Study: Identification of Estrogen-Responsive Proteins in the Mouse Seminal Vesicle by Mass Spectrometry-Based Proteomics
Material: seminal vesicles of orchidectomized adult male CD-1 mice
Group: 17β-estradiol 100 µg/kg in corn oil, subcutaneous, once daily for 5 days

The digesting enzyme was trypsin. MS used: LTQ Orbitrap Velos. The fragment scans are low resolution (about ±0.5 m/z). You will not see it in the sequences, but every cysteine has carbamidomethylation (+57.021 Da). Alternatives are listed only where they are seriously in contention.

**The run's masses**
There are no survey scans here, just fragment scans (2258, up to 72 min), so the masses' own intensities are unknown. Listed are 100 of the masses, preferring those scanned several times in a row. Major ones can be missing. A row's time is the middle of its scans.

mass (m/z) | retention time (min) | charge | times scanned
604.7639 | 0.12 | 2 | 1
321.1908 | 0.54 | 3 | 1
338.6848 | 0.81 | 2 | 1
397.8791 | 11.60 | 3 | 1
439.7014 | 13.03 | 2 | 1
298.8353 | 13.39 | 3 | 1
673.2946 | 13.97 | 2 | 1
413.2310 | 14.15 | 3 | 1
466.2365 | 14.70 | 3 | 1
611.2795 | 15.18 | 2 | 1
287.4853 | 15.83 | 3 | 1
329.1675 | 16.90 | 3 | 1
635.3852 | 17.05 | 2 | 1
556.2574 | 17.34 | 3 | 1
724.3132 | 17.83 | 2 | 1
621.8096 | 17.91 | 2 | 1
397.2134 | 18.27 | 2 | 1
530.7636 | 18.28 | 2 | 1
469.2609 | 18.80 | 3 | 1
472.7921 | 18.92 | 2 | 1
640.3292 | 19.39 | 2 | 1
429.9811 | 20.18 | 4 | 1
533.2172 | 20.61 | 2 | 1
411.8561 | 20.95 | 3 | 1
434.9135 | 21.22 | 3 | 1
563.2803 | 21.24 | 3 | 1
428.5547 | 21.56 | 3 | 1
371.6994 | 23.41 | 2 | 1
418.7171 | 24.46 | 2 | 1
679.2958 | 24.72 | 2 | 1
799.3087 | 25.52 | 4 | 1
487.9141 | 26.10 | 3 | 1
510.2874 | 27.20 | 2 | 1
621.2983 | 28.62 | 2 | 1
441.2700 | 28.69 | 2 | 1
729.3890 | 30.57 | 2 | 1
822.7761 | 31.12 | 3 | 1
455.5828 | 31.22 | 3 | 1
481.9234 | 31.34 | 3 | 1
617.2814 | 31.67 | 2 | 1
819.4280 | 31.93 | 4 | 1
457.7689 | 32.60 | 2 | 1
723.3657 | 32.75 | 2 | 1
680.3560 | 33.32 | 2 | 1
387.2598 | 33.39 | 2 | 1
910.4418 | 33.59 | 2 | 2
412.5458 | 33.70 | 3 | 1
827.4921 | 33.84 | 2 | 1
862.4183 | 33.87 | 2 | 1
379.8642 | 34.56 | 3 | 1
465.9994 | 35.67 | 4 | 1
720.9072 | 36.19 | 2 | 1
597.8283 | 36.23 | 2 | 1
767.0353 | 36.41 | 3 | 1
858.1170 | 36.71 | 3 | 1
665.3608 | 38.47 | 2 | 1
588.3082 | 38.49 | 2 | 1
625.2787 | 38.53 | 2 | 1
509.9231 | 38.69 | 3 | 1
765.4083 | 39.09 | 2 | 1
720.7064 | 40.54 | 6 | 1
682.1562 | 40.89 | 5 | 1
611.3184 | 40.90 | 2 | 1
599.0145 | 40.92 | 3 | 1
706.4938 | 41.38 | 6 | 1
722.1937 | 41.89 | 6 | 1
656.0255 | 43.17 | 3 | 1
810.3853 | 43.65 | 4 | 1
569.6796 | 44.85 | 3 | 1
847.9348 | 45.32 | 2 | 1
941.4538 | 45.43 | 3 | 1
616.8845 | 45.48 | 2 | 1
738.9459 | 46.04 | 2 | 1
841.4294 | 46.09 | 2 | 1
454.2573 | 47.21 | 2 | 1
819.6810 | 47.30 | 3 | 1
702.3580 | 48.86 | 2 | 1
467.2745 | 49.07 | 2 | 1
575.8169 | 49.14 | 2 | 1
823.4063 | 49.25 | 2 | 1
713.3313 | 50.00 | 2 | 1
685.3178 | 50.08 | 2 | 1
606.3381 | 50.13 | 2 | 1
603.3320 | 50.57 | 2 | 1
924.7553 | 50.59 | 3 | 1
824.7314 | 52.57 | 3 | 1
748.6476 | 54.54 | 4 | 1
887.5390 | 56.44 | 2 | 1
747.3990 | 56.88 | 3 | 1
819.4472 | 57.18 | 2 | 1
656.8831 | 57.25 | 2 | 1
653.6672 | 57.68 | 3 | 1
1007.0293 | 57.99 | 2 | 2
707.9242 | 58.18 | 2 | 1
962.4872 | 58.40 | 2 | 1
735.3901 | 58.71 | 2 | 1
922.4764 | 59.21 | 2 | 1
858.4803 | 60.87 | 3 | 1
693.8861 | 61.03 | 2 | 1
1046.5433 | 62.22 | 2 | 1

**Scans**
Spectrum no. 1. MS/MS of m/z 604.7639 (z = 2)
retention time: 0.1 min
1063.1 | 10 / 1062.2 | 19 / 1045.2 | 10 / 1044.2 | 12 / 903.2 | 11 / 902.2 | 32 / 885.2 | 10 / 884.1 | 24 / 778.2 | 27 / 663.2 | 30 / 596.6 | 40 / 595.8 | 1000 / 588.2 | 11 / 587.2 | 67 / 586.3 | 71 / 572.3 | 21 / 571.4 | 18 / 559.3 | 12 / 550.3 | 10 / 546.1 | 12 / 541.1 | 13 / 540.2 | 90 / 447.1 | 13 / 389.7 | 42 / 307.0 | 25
Best candidate: EGEDDRTVCK 99%
Protein: Clusterin (Clu, Q06890)
Peak identities: 307.0 -> y2, 663.2 -> y5, 778.2 -> y6, 389.7 -> y6++, 540.2 -> y9++, 902.2 -> b8, 884.1 -> b8-H2O, 595.8 -> prec-H2O++, 903.2 -> b8 M+1

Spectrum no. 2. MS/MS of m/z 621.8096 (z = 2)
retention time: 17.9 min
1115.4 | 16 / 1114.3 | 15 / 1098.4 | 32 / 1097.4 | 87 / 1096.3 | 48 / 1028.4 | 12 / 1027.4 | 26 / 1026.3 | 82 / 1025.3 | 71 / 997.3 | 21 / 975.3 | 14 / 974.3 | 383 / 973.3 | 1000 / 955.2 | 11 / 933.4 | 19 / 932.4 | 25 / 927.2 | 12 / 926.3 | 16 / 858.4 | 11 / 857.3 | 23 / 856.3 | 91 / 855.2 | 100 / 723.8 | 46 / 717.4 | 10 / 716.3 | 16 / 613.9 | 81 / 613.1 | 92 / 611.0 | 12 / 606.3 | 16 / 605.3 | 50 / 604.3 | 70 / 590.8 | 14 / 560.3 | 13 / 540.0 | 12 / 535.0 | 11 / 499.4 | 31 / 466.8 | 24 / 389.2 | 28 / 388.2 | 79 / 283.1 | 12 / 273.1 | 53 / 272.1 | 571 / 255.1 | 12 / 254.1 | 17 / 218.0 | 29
Best candidate: YFSERGDAVAK 99%
Protein: Proteasome activator complex subunit 1 (Psme1, P97371) (or a close relative)
Peak identities: 218.0 -> y2, 388.2 -> y4, 932.4 -> y9, 466.8 -> y9++, 855.2 -> b7, 926.3 -> b8, 1025.3 -> b9, 1096.3 -> b10, 272.1 -> y6-H2O++, 997.3 -> a9, 613.1 -> prec-H2O++, 389.2 -> y4 M+1, 927.2 -> b8 M+1, 933.4 -> y9 M+1

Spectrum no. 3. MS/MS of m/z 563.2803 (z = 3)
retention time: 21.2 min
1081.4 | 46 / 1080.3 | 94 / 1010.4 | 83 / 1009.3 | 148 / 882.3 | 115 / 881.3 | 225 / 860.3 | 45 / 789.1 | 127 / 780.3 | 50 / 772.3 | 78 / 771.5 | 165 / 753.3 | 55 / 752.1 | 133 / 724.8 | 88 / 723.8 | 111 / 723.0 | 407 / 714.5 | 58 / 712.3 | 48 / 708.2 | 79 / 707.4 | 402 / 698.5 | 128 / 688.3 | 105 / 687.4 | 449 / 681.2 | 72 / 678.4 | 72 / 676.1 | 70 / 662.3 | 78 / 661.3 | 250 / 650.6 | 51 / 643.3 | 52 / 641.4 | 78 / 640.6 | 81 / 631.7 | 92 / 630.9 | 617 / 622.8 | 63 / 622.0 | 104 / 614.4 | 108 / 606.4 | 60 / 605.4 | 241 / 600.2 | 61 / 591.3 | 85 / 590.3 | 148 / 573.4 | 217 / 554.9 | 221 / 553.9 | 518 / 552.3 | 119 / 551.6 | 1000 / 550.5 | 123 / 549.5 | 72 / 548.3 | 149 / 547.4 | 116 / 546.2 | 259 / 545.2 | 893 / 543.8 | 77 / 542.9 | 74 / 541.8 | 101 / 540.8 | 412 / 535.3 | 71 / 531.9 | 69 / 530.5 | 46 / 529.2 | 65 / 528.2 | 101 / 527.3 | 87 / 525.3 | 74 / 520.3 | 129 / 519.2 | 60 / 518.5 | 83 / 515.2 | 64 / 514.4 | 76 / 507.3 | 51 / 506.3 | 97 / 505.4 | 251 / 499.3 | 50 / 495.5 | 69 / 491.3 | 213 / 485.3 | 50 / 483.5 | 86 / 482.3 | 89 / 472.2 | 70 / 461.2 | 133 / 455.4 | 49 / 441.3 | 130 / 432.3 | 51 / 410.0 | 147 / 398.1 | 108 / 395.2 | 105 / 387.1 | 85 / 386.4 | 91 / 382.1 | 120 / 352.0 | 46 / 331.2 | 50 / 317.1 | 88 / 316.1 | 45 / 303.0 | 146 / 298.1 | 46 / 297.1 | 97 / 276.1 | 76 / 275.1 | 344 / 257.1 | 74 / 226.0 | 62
Best candidate: ENAIDRAEQAEADKK 50%; alternatively ENALDRAEQAEADKK 50%
Protein: Tropomyosin alpha-1 chain (Tpm1, P58771) (or a close relative)
Peak identities under the best match: 275.1 -> y2, 461.2 -> y4, 590.3 -> y5, 661.3 -> y6, 395.2 -> y7++, 573.4 -> y10++, 630.9 -> y11++, 687.4 -> y12++, 723.0 -> y13++, 482.3 -> y13+++, 614.4 -> b11++, 707.4 -> b13++, 257.1 -> y2-H2O, 643.3 -> y6-H2O, 226.0 -> b2-H2O, 297.1 -> b3-H2O, 525.3 -> b5-H2O, 441.3 -> b8-H2O++, 505.4 -> b9-H2O++, 540.8 -> b10-H2O++, 605.4 -> b11-H2O++, 698.5 -> b13-H2O++, 662.3 -> y6 M+1

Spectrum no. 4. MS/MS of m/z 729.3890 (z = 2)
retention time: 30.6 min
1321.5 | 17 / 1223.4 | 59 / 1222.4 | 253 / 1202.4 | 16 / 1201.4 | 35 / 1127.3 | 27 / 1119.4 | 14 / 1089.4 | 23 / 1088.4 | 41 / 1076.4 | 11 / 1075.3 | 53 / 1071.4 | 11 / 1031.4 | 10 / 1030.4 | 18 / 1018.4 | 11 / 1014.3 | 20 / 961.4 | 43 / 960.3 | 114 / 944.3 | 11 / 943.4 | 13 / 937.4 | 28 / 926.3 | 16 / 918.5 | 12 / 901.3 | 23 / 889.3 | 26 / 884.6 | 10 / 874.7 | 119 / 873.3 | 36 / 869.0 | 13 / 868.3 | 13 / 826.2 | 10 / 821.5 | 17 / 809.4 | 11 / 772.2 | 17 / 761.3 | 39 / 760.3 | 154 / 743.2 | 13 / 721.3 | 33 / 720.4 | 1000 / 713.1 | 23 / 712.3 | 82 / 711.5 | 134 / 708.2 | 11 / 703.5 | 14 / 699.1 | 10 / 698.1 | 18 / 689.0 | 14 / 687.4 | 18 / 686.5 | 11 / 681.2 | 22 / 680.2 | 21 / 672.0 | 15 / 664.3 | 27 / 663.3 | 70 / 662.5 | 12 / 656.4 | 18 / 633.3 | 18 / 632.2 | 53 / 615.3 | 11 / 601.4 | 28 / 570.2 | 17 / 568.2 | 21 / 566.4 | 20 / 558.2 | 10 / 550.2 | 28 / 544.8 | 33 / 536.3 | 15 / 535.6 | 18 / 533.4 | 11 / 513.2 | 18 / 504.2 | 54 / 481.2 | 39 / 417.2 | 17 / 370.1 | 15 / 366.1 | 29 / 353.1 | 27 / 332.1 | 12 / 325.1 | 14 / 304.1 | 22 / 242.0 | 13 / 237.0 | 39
Best candidate: QQIQSIQQSIER 99%
Protein: NHP2-like protein 1 (Snu13, Q9D0T1)
Peak identities: 304.1 -> y2, 504.2 -> y4, 632.2 -> y5, 760.3 -> y6, 873.3 -> y7, 960.3 -> y8, 1088.4 -> y9, 544.8 -> y9++, 1201.4 -> y10, 601.4 -> y10++, 353.1 -> b3-NH3, 481.2 -> b4-NH3, 568.2 -> b5-NH3, 680.2 -> b6-H2O, 681.2 -> b6-NH3, 937.4 -> b8-NH3, 720.4 -> prec-H2O++, 633.3 -> y5 M+1, 761.3 -> y6 M+1, 961.4 -> y8 M+1, 1089.4 -> y9 M+1, 1202.4 -> y10 M+1

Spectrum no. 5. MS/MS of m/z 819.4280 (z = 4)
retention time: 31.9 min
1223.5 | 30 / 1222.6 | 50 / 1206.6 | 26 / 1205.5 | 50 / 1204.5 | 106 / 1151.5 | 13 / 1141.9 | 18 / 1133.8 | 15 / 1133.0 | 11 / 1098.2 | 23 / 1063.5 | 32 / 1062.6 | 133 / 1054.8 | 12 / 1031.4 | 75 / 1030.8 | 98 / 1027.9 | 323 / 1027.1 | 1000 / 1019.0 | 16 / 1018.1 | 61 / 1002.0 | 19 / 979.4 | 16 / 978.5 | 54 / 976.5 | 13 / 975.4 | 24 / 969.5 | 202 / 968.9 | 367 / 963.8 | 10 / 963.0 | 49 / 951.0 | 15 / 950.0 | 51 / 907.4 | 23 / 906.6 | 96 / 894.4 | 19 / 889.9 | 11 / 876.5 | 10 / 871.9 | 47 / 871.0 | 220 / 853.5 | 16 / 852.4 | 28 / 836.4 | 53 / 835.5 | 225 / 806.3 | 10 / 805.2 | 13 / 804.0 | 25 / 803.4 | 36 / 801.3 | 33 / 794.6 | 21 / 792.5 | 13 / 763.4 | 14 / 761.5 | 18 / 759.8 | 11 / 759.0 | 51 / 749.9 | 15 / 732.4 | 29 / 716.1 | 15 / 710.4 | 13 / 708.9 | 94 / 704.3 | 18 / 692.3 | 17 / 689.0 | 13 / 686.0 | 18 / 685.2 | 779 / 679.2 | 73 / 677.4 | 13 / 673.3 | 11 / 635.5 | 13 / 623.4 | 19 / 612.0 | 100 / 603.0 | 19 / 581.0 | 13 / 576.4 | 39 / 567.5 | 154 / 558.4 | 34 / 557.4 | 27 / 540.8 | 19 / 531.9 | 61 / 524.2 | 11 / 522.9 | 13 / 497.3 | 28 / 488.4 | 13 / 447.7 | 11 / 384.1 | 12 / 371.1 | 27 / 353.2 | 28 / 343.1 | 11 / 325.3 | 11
Best candidate: LASVPAGGAVAVSAAPGSAAPAAGSAPAAAEEKKDEK 90%
Protein: Large ribosomal subunit protein P2 (Rplp2, P99027)
Peak identities: 835.5 -> y17++, 871.0 -> y18++, 906.6 -> y19++, 950.0 -> y20++, 978.5 -> y21++, 1027.1 -> y22++, 685.2 -> y22+++, 708.9 -> y23+++, 1098.2 -> y24++, 968.9 -> y33+++, 371.1 -> b4, 1222.6 -> b15, 612.0 -> b15++, 803.4 -> b20++, 1030.8 -> b26++, 353.2 -> b4-H2O, 759.0 -> b19-H2O++, 1062.6 -> y23++ or b13-H2O, 1223.5 -> b15 M+1

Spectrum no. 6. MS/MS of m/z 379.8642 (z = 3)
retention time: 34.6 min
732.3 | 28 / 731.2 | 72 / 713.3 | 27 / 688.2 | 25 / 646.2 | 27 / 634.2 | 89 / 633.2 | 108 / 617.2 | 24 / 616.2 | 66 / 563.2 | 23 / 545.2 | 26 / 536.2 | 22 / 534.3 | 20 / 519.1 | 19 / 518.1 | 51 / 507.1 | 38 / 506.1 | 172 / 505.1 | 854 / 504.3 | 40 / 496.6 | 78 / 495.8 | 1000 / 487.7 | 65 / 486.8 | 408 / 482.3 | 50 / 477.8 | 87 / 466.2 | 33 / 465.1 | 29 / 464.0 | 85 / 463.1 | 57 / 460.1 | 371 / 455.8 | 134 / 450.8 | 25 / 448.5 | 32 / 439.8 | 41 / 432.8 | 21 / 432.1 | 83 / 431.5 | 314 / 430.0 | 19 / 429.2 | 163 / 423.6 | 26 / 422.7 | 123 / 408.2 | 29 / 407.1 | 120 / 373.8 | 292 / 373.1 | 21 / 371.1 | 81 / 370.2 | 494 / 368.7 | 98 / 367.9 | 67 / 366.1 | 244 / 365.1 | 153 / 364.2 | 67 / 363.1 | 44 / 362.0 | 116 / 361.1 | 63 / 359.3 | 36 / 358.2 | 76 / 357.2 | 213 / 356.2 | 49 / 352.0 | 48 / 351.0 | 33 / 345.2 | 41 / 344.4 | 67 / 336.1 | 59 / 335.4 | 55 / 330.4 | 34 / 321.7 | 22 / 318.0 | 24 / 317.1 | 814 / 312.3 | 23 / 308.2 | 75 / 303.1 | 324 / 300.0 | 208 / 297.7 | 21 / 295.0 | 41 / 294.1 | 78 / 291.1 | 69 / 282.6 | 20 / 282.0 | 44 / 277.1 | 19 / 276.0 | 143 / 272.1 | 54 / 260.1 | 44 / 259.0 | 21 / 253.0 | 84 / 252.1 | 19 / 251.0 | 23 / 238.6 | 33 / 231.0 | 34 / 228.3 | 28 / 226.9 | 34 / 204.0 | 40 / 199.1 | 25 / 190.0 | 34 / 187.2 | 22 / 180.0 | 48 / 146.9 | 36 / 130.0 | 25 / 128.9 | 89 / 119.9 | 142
Best candidate: FKMPEMNIK 99%
Protein: AHNAK nucleoprotein (Ahnak, E9Q616)
Peak identities: 146.9 -> y1, 260.1 -> y2, 505.1 -> y4, 731.2 -> y6, 366.1 -> y6++, 431.5 -> y7++, 495.8 -> y8++, 276.0 -> b2, 407.1 -> b3, 633.2 -> b5, 317.1 -> b5++, 128.9 -> y1-H2O, 422.7 -> y7-H2O++, 253.0 -> y4++ or b4++, 119.9 -> imm. F, 408.2 -> b3 M+1, 506.1 -> y4 M+1, 732.3 -> y6 M+1

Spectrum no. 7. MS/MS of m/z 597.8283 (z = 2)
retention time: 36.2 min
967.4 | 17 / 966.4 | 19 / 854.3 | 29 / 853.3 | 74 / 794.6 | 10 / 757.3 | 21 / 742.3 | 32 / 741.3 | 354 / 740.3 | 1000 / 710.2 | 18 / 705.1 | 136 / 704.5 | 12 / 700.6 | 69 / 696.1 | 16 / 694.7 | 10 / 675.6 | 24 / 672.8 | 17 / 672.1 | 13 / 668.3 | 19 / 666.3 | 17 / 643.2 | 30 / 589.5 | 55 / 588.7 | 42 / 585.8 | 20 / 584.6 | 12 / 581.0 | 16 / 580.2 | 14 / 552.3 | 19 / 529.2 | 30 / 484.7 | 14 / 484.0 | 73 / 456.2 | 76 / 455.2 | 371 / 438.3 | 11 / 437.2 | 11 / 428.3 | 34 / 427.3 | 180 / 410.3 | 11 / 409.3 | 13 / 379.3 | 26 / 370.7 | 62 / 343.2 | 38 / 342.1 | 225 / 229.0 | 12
Best candidate: IDIIPNPQER 99%
Protein: Heat shock protein HSP 90-beta (Hsp90ab1, P11499)
Peak identities: 529.2 -> y4, 643.2 -> y5, 740.3 -> y6, 370.7 -> y6++, 853.3 -> y7, 484.0 -> y8++, 342.1 -> b3, 455.2 -> b4, 552.3 -> b5, 666.3 -> b6, 427.3 -> y7++ or a4, 588.7 -> prec-H2O++, 456.2 -> b4 M+1, 741.3 -> y6 M+1, 854.3 -> y7 M+1

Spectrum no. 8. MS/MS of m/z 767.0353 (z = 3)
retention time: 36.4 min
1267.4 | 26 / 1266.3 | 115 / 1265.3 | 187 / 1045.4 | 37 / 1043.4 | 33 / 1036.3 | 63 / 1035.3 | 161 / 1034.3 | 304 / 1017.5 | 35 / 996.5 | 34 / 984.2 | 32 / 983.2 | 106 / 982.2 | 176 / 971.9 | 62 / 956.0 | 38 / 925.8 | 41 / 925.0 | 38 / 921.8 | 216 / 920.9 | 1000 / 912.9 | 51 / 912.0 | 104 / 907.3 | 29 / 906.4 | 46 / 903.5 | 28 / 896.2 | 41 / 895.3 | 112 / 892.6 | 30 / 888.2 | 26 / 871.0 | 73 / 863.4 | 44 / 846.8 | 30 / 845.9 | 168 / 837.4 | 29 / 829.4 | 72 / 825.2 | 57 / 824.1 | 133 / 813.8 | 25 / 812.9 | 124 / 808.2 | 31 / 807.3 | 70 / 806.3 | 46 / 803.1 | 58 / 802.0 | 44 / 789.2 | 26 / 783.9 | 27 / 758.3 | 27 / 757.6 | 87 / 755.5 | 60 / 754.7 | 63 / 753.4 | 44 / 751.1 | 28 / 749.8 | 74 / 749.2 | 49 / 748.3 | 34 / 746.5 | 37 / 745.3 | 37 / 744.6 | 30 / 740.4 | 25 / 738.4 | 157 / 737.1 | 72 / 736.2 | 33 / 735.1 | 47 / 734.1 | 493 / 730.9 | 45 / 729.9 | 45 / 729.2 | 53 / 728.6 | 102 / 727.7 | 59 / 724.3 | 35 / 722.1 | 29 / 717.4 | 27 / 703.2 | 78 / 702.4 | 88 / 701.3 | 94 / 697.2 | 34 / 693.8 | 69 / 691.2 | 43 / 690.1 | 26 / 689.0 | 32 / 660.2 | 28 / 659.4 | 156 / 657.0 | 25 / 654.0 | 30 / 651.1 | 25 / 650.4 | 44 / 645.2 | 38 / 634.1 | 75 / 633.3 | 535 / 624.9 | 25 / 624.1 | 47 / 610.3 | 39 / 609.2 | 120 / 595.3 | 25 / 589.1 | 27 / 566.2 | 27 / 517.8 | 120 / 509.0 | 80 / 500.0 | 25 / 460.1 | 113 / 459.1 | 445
Best candidate: DIKHDPSLQPWSASYDPGSAK 99%
Protein: Carbonic anhydrase 3 (Ca3, P16015)
Peak identities: 459.1 -> y5, 737.1 -> y7, 824.1 -> y8, 895.3 -> y9, 982.2 -> y10, 1265.3 -> y12, 633.3 -> y12++, 845.9 -> y16++, 728.6 -> y20+++, 609.2 -> b5, 906.4 -> b8, 1034.3 -> b9, 517.8 -> b9++, 659.4 -> b11++, 738.4 -> b13++, 920.9 -> b16++, 912.0 -> b16-H2O++, 460.1 -> y5 M+1, 610.3 -> b5 M+1, 825.2 -> y8 M+1, 896.2 -> y9 M+1, 907.3 -> b8 M+1, 983.2 -> y10 M+1, 1035.3 -> b9 M+1, 1266.3 -> y12 M+1

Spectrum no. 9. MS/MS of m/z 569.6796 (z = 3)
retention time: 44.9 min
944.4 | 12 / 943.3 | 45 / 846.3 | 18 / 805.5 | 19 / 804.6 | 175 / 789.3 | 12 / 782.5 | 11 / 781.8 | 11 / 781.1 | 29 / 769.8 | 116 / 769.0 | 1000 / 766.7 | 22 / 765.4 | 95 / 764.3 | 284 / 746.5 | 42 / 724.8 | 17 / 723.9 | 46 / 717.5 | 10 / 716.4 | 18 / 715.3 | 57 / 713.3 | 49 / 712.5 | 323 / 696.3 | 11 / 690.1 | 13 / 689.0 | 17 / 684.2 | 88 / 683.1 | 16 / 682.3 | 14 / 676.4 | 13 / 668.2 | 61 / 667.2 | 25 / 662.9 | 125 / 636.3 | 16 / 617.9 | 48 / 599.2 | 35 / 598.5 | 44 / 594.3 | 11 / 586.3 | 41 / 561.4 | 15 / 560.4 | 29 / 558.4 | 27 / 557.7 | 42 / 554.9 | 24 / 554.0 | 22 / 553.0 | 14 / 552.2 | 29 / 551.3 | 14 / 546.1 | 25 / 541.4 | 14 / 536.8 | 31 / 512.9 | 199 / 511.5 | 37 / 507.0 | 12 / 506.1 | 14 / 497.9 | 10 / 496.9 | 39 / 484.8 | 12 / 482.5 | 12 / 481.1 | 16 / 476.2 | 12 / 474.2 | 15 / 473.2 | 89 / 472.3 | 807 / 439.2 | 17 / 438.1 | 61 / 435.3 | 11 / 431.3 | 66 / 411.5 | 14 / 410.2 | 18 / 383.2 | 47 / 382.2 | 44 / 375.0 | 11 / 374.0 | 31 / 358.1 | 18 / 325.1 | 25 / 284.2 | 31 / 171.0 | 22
Best candidate: VAIVKPGVPMEIVLNK 99%
Protein: Hypoxia up-regulated protein 1 (Hyou1, Q9JKR6)
Peak identities: 473.2 -> y4, 586.3 -> y5, 715.3 -> y6, 472.3 -> y8++, 662.9 -> y12++, 712.5 -> y13++, 769.0 -> y14++, 804.6 -> y15++, 171.0 -> b2, 284.2 -> b3, 383.2 -> b4, 764.3 -> b8, 431.3 -> b9++, 496.9 -> b10++, 617.9 -> b12++, 723.9 -> b14++, 552.2 -> b11-H2O++, 512.9 -> y9-H2O++ or y14+++, 474.2 -> y4 M+1, 716.4 -> y6 M+1, 765.4 -> b8 M+1

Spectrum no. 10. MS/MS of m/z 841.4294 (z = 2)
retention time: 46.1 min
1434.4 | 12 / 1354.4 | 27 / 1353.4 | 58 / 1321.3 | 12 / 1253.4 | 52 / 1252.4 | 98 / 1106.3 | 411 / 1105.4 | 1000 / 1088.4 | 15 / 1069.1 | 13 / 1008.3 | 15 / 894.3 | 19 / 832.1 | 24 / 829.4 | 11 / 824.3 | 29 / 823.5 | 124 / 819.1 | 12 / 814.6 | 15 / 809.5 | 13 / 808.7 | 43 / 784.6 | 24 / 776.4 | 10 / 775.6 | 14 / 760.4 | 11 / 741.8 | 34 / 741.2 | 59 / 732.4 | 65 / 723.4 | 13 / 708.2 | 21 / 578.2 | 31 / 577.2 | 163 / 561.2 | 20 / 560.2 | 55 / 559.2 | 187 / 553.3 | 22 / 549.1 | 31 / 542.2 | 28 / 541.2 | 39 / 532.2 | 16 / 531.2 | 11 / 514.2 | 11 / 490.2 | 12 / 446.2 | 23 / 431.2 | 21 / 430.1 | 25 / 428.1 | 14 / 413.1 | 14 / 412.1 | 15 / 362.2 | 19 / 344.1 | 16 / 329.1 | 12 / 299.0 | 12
Best candidate: LSQTFPNADFAEITK 99%
Protein: Albumin (Alb, P07724)
Peak identities: 708.2 -> y6, 823.5 -> y7, 1105.4 -> y10, 553.3 -> y10++, 1252.4 -> y11, 1353.4 -> y12, 741.2 -> y13++, 784.6 -> y14++, 430.1 -> b4, 577.2 -> b5, 732.4 -> y13-H2O++, 559.2 -> b5-H2O, 549.1 -> a5, 578.2 -> b5 M+1, 824.3 -> y7 M+1, 1106.3 -> y10 M+1, 1253.4 -> y11 M+1, 1354.4 -> y12 M+1

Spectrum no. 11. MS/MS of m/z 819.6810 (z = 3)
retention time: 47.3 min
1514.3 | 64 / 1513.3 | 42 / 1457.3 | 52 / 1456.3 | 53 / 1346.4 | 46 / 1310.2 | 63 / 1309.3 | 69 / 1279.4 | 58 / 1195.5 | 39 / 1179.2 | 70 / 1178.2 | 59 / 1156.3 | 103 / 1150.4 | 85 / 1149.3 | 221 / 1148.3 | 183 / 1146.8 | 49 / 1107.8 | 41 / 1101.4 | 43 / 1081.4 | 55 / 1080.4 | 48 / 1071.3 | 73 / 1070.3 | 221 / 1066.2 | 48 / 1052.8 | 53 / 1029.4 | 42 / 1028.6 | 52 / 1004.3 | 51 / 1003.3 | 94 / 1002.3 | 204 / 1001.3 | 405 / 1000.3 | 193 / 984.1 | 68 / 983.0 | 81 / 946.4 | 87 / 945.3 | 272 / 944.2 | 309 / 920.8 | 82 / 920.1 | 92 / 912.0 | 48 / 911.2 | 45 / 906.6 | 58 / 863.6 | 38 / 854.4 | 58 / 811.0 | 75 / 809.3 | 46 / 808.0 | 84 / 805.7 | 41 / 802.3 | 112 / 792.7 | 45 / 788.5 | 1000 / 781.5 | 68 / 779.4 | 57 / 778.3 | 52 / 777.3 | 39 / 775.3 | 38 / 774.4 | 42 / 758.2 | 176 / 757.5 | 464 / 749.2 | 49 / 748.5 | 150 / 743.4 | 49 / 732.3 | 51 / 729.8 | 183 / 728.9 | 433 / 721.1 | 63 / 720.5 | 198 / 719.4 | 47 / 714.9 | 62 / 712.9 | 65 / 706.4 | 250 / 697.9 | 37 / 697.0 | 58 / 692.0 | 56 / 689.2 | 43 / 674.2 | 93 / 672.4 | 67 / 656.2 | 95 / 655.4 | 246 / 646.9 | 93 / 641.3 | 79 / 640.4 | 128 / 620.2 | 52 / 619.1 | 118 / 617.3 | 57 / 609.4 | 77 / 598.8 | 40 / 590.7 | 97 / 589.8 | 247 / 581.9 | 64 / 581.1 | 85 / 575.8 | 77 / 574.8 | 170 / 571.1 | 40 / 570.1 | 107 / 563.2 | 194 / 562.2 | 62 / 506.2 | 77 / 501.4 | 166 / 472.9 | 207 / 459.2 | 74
Best candidate: DM[+15.9949]HGDSEYNIMFGPDICGPGTK 98%
Protein: Calreticulin (Calr, P14211)
Peak identities: 459.2 -> y5, 619.1 -> y6, 944.2 -> y9, 472.9 -> y9++, 1001.3 -> y10, 501.4 -> y10++, 1148.3 -> y11, 574.8 -> y11++, 1279.4 -> y12, 640.4 -> y12++, 1029.4 -> y19++, 1178.2 -> b10, 589.8 -> b10++, 1309.3 -> b11, 655.4 -> b11++, 1456.3 -> b12, 728.9 -> b12++, 1513.3 -> b13, 757.5 -> b13++, 805.7 -> b14++, 920.1 -> b16++, 1156.3 -> b21++, 620.2 -> y6 M+1, 1002.3 -> y10 M+1, 1310.2 -> b11 M+1, 1457.3 -> b12 M+1

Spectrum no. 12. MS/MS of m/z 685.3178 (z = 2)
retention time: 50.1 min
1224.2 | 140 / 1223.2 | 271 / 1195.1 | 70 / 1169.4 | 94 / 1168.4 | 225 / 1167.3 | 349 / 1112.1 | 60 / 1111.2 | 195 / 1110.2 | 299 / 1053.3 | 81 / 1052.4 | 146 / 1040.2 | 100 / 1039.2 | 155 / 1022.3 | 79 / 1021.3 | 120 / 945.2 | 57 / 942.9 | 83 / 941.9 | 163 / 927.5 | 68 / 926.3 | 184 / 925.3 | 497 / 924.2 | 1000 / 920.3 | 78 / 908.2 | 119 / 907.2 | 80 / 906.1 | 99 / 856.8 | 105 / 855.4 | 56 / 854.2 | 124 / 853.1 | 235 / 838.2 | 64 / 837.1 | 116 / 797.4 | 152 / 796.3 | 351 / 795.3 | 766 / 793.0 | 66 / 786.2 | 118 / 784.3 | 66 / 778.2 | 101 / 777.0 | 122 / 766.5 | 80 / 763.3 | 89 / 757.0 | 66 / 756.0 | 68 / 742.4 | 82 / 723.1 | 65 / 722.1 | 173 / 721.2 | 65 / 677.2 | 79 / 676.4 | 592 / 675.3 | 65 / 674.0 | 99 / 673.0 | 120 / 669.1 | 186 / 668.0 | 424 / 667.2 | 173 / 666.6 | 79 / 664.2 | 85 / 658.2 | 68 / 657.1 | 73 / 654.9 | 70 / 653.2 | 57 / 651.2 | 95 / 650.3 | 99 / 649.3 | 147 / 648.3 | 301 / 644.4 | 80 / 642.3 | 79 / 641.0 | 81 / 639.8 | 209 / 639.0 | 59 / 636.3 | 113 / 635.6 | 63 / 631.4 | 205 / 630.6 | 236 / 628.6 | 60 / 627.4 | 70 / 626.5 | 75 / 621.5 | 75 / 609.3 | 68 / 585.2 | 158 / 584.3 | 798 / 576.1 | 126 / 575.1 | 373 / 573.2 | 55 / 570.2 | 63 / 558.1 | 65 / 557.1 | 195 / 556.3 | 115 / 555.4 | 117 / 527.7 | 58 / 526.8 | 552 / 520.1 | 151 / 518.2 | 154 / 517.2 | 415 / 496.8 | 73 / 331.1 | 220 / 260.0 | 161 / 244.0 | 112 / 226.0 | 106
Best candidate: [+42.0106]-CDKEFMWALK 99%
Protein: Myotrophin (Mtpn, P62774)
Peak identities: 260.0 -> y2, 331.1 -> y3, 517.2 -> y4, 648.3 -> y5, 795.3 -> y6, 924.2 -> y7, 1052.4 -> y8, 526.8 -> y8++, 1167.3 -> y9, 584.3 -> y9++, 575.1 -> b4, 722.1 -> b5, 853.1 -> b6, 1039.2 -> b7, 1110.2 -> b8, 1223.2 -> b9, 557.1 -> b4-H2O, 1021.3 -> b7-H2O, 676.4 -> prec-H2O++, 518.2 -> y4 M+1, 576.1 -> b4 M+1, 649.3 -> y5 M+1, 723.1 -> b5 M+1, 796.3 -> y6 M+1, 854.2 -> b6 M+1, 925.3 -> y7 M+1, 1040.2 -> b7 M+1, 1053.3 -> y8 M+1, 1111.2 -> b8 M+1, 1168.4 -> y9 M+1, 1224.2 -> b9 M+1

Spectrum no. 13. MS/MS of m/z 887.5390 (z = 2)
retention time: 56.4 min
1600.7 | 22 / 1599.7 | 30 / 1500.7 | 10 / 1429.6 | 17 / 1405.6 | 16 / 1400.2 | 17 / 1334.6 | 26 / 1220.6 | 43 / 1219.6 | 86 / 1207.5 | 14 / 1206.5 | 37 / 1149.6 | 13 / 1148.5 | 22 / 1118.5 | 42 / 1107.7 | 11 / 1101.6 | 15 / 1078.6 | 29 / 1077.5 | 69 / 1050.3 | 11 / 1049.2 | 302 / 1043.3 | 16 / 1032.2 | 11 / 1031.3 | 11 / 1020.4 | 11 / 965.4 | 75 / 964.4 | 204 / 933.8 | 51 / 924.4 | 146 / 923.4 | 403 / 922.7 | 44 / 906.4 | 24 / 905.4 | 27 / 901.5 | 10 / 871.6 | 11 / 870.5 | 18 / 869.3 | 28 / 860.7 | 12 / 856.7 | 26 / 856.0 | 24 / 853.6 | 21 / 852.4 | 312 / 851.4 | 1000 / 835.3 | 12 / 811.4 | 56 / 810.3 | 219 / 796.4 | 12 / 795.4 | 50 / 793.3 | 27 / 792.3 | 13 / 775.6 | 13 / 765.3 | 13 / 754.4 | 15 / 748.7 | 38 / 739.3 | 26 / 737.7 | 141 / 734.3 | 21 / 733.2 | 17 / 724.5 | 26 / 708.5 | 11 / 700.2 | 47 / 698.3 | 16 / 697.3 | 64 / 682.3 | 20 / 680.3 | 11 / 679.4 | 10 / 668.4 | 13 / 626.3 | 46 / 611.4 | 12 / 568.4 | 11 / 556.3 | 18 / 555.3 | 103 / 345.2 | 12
Best candidate: ALALAQEILPQAPIAVR 90%
Protein: Enoyl-CoA hydratase domain-containing protein 2, mitochondrial (Echdc2, Q3TLP5)
Peak identities: 555.3 -> y5, 626.3 -> y6, 851.4 -> y8, 964.4 -> y9, 1077.5 -> y10, 1206.5 -> y11, 1334.6 -> y12, 795.4 -> y15++, 697.3 -> b7, 810.3 -> b8, 923.4 -> b9, 1148.5 -> b11, 1219.6 -> b12, 1599.7 -> b16, 793.3 -> b8-NH3, 905.4 -> b9-H2O, 556.3 -> y5 M+1, 698.3 -> b7 M+1, 811.4 -> b8 M+1, 852.4 -> y8 M+1, 924.4 -> b9 M+1, 965.4 -> y9 M+1, 1078.6 -> y10 M+1, 1149.6 -> b11 M+1, 1207.5 -> y11 M+1, 1220.6 -> b12 M+1, 1600.7 -> b16 M+1

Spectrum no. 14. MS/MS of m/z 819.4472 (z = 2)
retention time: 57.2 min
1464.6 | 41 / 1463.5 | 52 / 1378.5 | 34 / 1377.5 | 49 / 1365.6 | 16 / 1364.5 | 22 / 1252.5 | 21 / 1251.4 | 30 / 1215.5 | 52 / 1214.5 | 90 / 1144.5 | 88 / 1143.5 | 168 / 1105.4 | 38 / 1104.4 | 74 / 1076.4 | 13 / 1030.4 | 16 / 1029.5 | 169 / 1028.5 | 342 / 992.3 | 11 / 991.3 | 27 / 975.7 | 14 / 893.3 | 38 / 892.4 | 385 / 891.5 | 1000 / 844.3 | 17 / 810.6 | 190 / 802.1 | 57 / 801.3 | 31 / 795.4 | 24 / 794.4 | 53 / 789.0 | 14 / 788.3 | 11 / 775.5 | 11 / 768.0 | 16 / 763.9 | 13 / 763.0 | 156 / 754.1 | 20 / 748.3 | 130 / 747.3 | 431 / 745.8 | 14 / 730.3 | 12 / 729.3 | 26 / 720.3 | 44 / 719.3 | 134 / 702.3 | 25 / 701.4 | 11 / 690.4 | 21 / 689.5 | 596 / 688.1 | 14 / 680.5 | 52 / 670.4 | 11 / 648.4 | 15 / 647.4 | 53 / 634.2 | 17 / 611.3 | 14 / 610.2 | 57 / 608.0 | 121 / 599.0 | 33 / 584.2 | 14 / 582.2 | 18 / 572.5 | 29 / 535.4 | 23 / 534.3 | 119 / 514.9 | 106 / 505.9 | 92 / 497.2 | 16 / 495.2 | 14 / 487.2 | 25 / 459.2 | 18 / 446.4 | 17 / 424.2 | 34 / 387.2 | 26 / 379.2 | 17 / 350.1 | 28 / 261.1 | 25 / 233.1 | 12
Best candidate: LFYADHPFIFLVR 99%
Protein: Serpin H1 (Serpinh1, P19324)
Peak identities: 387.2 -> y3, 534.3 -> y4, 647.4 -> y5, 794.4 -> y6, 891.5 -> y7, 1028.5 -> y8, 514.9 -> y8++, 1143.5 -> y9, 572.5 -> y9++, 1214.5 -> y10, 608.0 -> y10++, 689.5 -> y11++, 763.0 -> y12++, 261.1 -> b2, 424.2 -> b3, 610.2 -> b5, 747.3 -> b6, 844.3 -> b7, 991.3 -> b8, 1104.4 -> b9, 1251.4 -> b10, 1364.5 -> b11, 729.3 -> b6-H2O, 719.3 -> a6, 810.6 -> prec-H2O++, 535.4 -> y4 M+1, 611.3 -> b5 M+1, 648.4 -> y5 M+1, 730.3 -> b6-H2O M+1, 748.3 -> b6 M+1, 795.4 -> y6 M+1, 892.4 -> y7 M+1, 992.3 -> b8 M+1, 1029.5 -> y8 M+1, 1105.4 -> b9 M+1, 1144.5 -> y9 M+1, 1215.5 -> y10 M+1, 1252.5 -> b10 M+1, 1365.6 -> b11 M+1

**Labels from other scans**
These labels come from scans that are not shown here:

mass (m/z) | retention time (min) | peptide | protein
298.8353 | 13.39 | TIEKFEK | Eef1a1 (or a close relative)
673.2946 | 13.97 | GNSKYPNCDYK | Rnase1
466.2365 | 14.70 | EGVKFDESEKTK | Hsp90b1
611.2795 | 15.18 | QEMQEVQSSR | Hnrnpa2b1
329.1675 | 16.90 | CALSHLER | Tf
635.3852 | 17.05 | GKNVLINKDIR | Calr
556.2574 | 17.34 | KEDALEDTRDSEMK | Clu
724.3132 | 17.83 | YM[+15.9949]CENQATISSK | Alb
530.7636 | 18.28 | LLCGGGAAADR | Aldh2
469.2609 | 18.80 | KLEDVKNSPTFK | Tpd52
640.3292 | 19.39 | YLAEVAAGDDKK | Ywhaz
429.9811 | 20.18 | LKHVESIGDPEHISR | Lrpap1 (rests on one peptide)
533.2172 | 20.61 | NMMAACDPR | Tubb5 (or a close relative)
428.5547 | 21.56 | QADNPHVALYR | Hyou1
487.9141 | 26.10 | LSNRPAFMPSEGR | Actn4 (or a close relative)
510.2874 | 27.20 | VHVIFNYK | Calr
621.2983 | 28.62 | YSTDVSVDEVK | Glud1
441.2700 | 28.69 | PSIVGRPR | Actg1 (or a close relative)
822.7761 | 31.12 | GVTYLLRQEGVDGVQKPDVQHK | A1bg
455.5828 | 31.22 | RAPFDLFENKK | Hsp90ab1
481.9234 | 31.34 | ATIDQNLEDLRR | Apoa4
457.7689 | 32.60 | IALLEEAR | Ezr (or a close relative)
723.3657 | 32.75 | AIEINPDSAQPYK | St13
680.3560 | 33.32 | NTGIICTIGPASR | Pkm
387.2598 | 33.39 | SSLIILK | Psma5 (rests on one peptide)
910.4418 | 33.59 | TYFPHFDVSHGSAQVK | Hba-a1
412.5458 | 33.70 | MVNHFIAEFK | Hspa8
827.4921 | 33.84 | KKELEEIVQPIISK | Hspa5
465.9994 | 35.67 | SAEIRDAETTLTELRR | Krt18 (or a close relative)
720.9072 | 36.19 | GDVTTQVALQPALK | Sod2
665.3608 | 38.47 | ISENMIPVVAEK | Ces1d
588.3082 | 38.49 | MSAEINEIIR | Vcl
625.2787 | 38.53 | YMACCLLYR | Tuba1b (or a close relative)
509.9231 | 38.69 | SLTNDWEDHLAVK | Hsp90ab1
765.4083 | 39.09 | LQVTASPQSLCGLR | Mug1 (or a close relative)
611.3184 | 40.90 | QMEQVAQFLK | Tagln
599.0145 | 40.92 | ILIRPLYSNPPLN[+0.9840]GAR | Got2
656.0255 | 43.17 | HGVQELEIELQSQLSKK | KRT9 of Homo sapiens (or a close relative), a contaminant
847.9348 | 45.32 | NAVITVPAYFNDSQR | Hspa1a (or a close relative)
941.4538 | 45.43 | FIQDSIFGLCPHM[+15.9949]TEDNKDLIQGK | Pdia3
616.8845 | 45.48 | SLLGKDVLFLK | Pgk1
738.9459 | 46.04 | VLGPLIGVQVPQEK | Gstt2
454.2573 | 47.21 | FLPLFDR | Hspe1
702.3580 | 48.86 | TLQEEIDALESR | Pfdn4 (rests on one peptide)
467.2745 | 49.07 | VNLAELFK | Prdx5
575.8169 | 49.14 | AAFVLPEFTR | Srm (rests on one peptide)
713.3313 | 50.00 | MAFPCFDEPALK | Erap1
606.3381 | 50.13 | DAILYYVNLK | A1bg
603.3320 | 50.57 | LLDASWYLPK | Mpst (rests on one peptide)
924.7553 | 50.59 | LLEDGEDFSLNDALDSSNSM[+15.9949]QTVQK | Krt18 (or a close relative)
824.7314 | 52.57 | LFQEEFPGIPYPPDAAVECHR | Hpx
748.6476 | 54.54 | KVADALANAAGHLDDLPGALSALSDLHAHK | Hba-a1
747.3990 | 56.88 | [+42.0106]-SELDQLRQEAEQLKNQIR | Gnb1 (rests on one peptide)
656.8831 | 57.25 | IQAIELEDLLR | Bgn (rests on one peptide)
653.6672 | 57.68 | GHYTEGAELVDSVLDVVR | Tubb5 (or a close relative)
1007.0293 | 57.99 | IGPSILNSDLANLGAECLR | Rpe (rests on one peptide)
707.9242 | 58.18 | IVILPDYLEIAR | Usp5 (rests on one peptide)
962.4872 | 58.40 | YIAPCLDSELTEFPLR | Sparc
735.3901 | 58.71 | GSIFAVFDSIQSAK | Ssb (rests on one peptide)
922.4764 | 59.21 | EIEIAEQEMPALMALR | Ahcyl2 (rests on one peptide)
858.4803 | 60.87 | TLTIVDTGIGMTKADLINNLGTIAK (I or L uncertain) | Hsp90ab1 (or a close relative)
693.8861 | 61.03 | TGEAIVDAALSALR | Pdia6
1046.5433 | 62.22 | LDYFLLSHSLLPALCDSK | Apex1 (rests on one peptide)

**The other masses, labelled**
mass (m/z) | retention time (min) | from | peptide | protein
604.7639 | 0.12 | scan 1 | EGEDDRTVCK | Clu
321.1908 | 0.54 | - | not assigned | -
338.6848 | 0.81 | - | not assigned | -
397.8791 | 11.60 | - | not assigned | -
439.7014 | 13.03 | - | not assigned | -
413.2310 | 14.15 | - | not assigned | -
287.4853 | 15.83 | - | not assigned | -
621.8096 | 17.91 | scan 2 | YFSERGDAVAK | Psme1 (or a close relative)
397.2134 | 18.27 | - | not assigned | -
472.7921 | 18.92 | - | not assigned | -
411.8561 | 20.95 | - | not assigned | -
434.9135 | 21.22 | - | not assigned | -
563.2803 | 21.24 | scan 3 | ENAIDRAEQAEADKK (I or L uncertain) | Tpm1 (or a close relative)
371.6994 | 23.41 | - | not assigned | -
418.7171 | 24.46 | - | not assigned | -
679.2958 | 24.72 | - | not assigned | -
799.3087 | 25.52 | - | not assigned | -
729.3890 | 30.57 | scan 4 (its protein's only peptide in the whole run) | QQIQSIQQSIER | Snu13 (rests on one peptide)
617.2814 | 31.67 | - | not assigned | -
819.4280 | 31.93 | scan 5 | LASVPAGGAVAVSAAPGSAAPAAGSAPAAAEEKKDEK | Rplp2
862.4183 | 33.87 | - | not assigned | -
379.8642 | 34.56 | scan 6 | FKMPEMNIK | Ahnak
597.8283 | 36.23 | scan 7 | IDIIPNPQER | Hsp90ab1
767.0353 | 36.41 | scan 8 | DIKHDPSLQPWSASYDPGSAK | Ca3
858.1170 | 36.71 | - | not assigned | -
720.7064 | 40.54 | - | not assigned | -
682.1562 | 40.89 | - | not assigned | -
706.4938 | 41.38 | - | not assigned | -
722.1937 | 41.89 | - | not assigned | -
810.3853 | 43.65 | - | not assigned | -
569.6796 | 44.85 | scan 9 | VAIVKPGVPMEIVLNK | Hyou1
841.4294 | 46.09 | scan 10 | LSQTFPNADFAEITK | Alb
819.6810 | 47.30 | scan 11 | DM[+15.9949]HGDSEYNIMFGPDICGPGTK | Calr
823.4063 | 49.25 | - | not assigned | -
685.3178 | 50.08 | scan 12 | [+42.0106]-CDKEFMWALK | Mtpn
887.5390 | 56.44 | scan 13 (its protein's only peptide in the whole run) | ALALAQEILPQAPIAVR | Echdc2 (rests on one peptide)
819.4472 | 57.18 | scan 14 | LFYADHPFIFLVR | Serpinh1

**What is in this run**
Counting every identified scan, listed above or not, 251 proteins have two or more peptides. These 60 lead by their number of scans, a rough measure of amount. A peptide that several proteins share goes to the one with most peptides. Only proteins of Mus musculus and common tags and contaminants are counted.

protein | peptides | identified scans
Albumin (Alb, P07724) | 41 | 75
Endoplasmic reticulum chaperone BiP (Hspa5, P20029) | 26 | 35
Serotransferrin (Tf, Q921I1) | 25 | 32
Actin, cytoplasmic 2 (Actg1, P63260) (or a close relative) | 21 | 28
Calreticulin (Calr, P14211) | 20 | 25
Vimentin (Vim, P20152) | 18 | 24
Hemoglobin subunit beta-1 (Hbb-b1, P02088) | 15 | 24
Tropomyosin alpha-1 chain (Tpm1, P58771) | 21 | 22
Protein disulfide-isomerase A3 (Pdia3, P27773) | 19 | 21
Heat shock cognate 71 kDa protein (Hspa8, P63017) | 17 | 21
Protein disulfide-isomerase A4 (Pdia4, P08003) | 18 | 19
Endoplasmin (Hsp90b1, P08113) | 18 | 18
Complement C3 (C3, P01027) | 16 | 18
Desmin (Des, P31001) | 14 | 16
Protein disulfide-isomerase (P4hb, P09103) | 14 | 14
Elongation factor 1-alpha 1 (Eef1a1, P10126) | 11 | 14
Keratin, type II cytoskeletal 8 (Krt8, P11679) | 13 | 13
Pregnancy zone protein (Pzp, Q61838) | 12 | 13
Heat shock protein HSP 90-beta (Hsp90ab1, P11499) | 12 | 13
Nucleobindin-2 (Nucb2, P81117) | 12 | 13
Ezrin (Ezr, P26040) | 12 | 13
Pyruvate kinase PKM (Pkm, P52480) | 12 | 13
Peroxiredoxin-1 (Prdx1, P35700) | 11 | 13
Keratin, type I cytoskeletal 18 (Krt18, P05784) | 11 | 13
Caldesmon 1 (Cald1, E9QA15) | 10 | 13
Clusterin (Clu, Q06890) | 11 | 12
Transketolase (Tkt, P40142) | 10 | 12
Hemopexin (Hpx, Q91X72) | 10 | 12
Vitamin D-binding protein (Gc, P21614) | 11 | 11
Elongation factor 2 (Eef2, P58252) | 10 | 11
Keratin, type I cytoskeletal 19 (Krt19, P19001) | 10 | 11
Peroxiredoxin-6 (Prdx6, O08709) | 9 | 11
Carboxylesterase 1D (Ces1d, Q8VCT4) | 9 | 11
Myosin light polypeptide 6 (Myl6, Q60605) | 7 | 11
Tropomyosin beta chain (Tpm2, P58774) | 6 | 11
ATP synthase F(1) complex catalytic subunit beta, mitochondrial (Atp5f1b, P56480) | 10 | 10
Alpha-enolase (Eno1, P17182) | 8 | 10
Ceruloplasmin (Cp, Q61147) | 8 | 10
Phosphoglycerate kinase 1 (Pgk1, P09411) | 8 | 9
Aldo-keto reductase family 1 member B1 (Akr1b1, P45376) | 8 | 9
Malate dehydrogenase, mitochondrial (Mdh2, P08249) | 8 | 9
Alpha-2-HS-glycoprotein (Ahsg, P29699) | 8 | 9
Transgelin (Tagln, P37804) | 7 | 9
Fructose-bisphosphate aldolase A (Aldoa, P05064) | 8 | 8
Heterogeneous nuclear ribonucleoproteins A2/B1 (Hnrnpa2b1, O88569) | 8 | 8
14-3-3 protein zeta/delta (Ywhaz, P63101) | 7 | 8
Alpha globin 1 (Hba-a1, Q91VB8) | 7 | 8
Glucosidase 2 subunit beta (Prkcsh, O08795) | 6 | 8
Apolipoprotein A-I (Apoa1, Q00623) | 6 | 8
Sorbitol dehydrogenase (Sord, Q64442) | 7 | 7
Actin, aortic smooth muscle (Acta2, P62737) (or a close relative) | 5 | 7
Profilin-1 (Pfn1, P62962) | 5 | 7
Myosin regulatory light polypeptide 9 (Myl9, Q9CQ19) | 4 | 7
Aspartate aminotransferase, mitochondrial (Got2, P05202) | 6 | 6
High mobility group protein B1 (Hmgb1, P63158) | 6 | 6
Endoplasmic reticulum resident protein 44 (Erp44, Q9D1Q6) | 6 | 6
Hypoxia up-regulated protein 1 (Hyou1, Q9JKR6) | 6 | 6
Ubiquitin-like modifier-activating enzyme 1 (Uba1, Q02053) | 6 | 6
Calponin-1 (Cnn1, Q08091) | 6 | 6
AHNAK nucleoprotein (Ahnak, E9Q616) | 6 | 6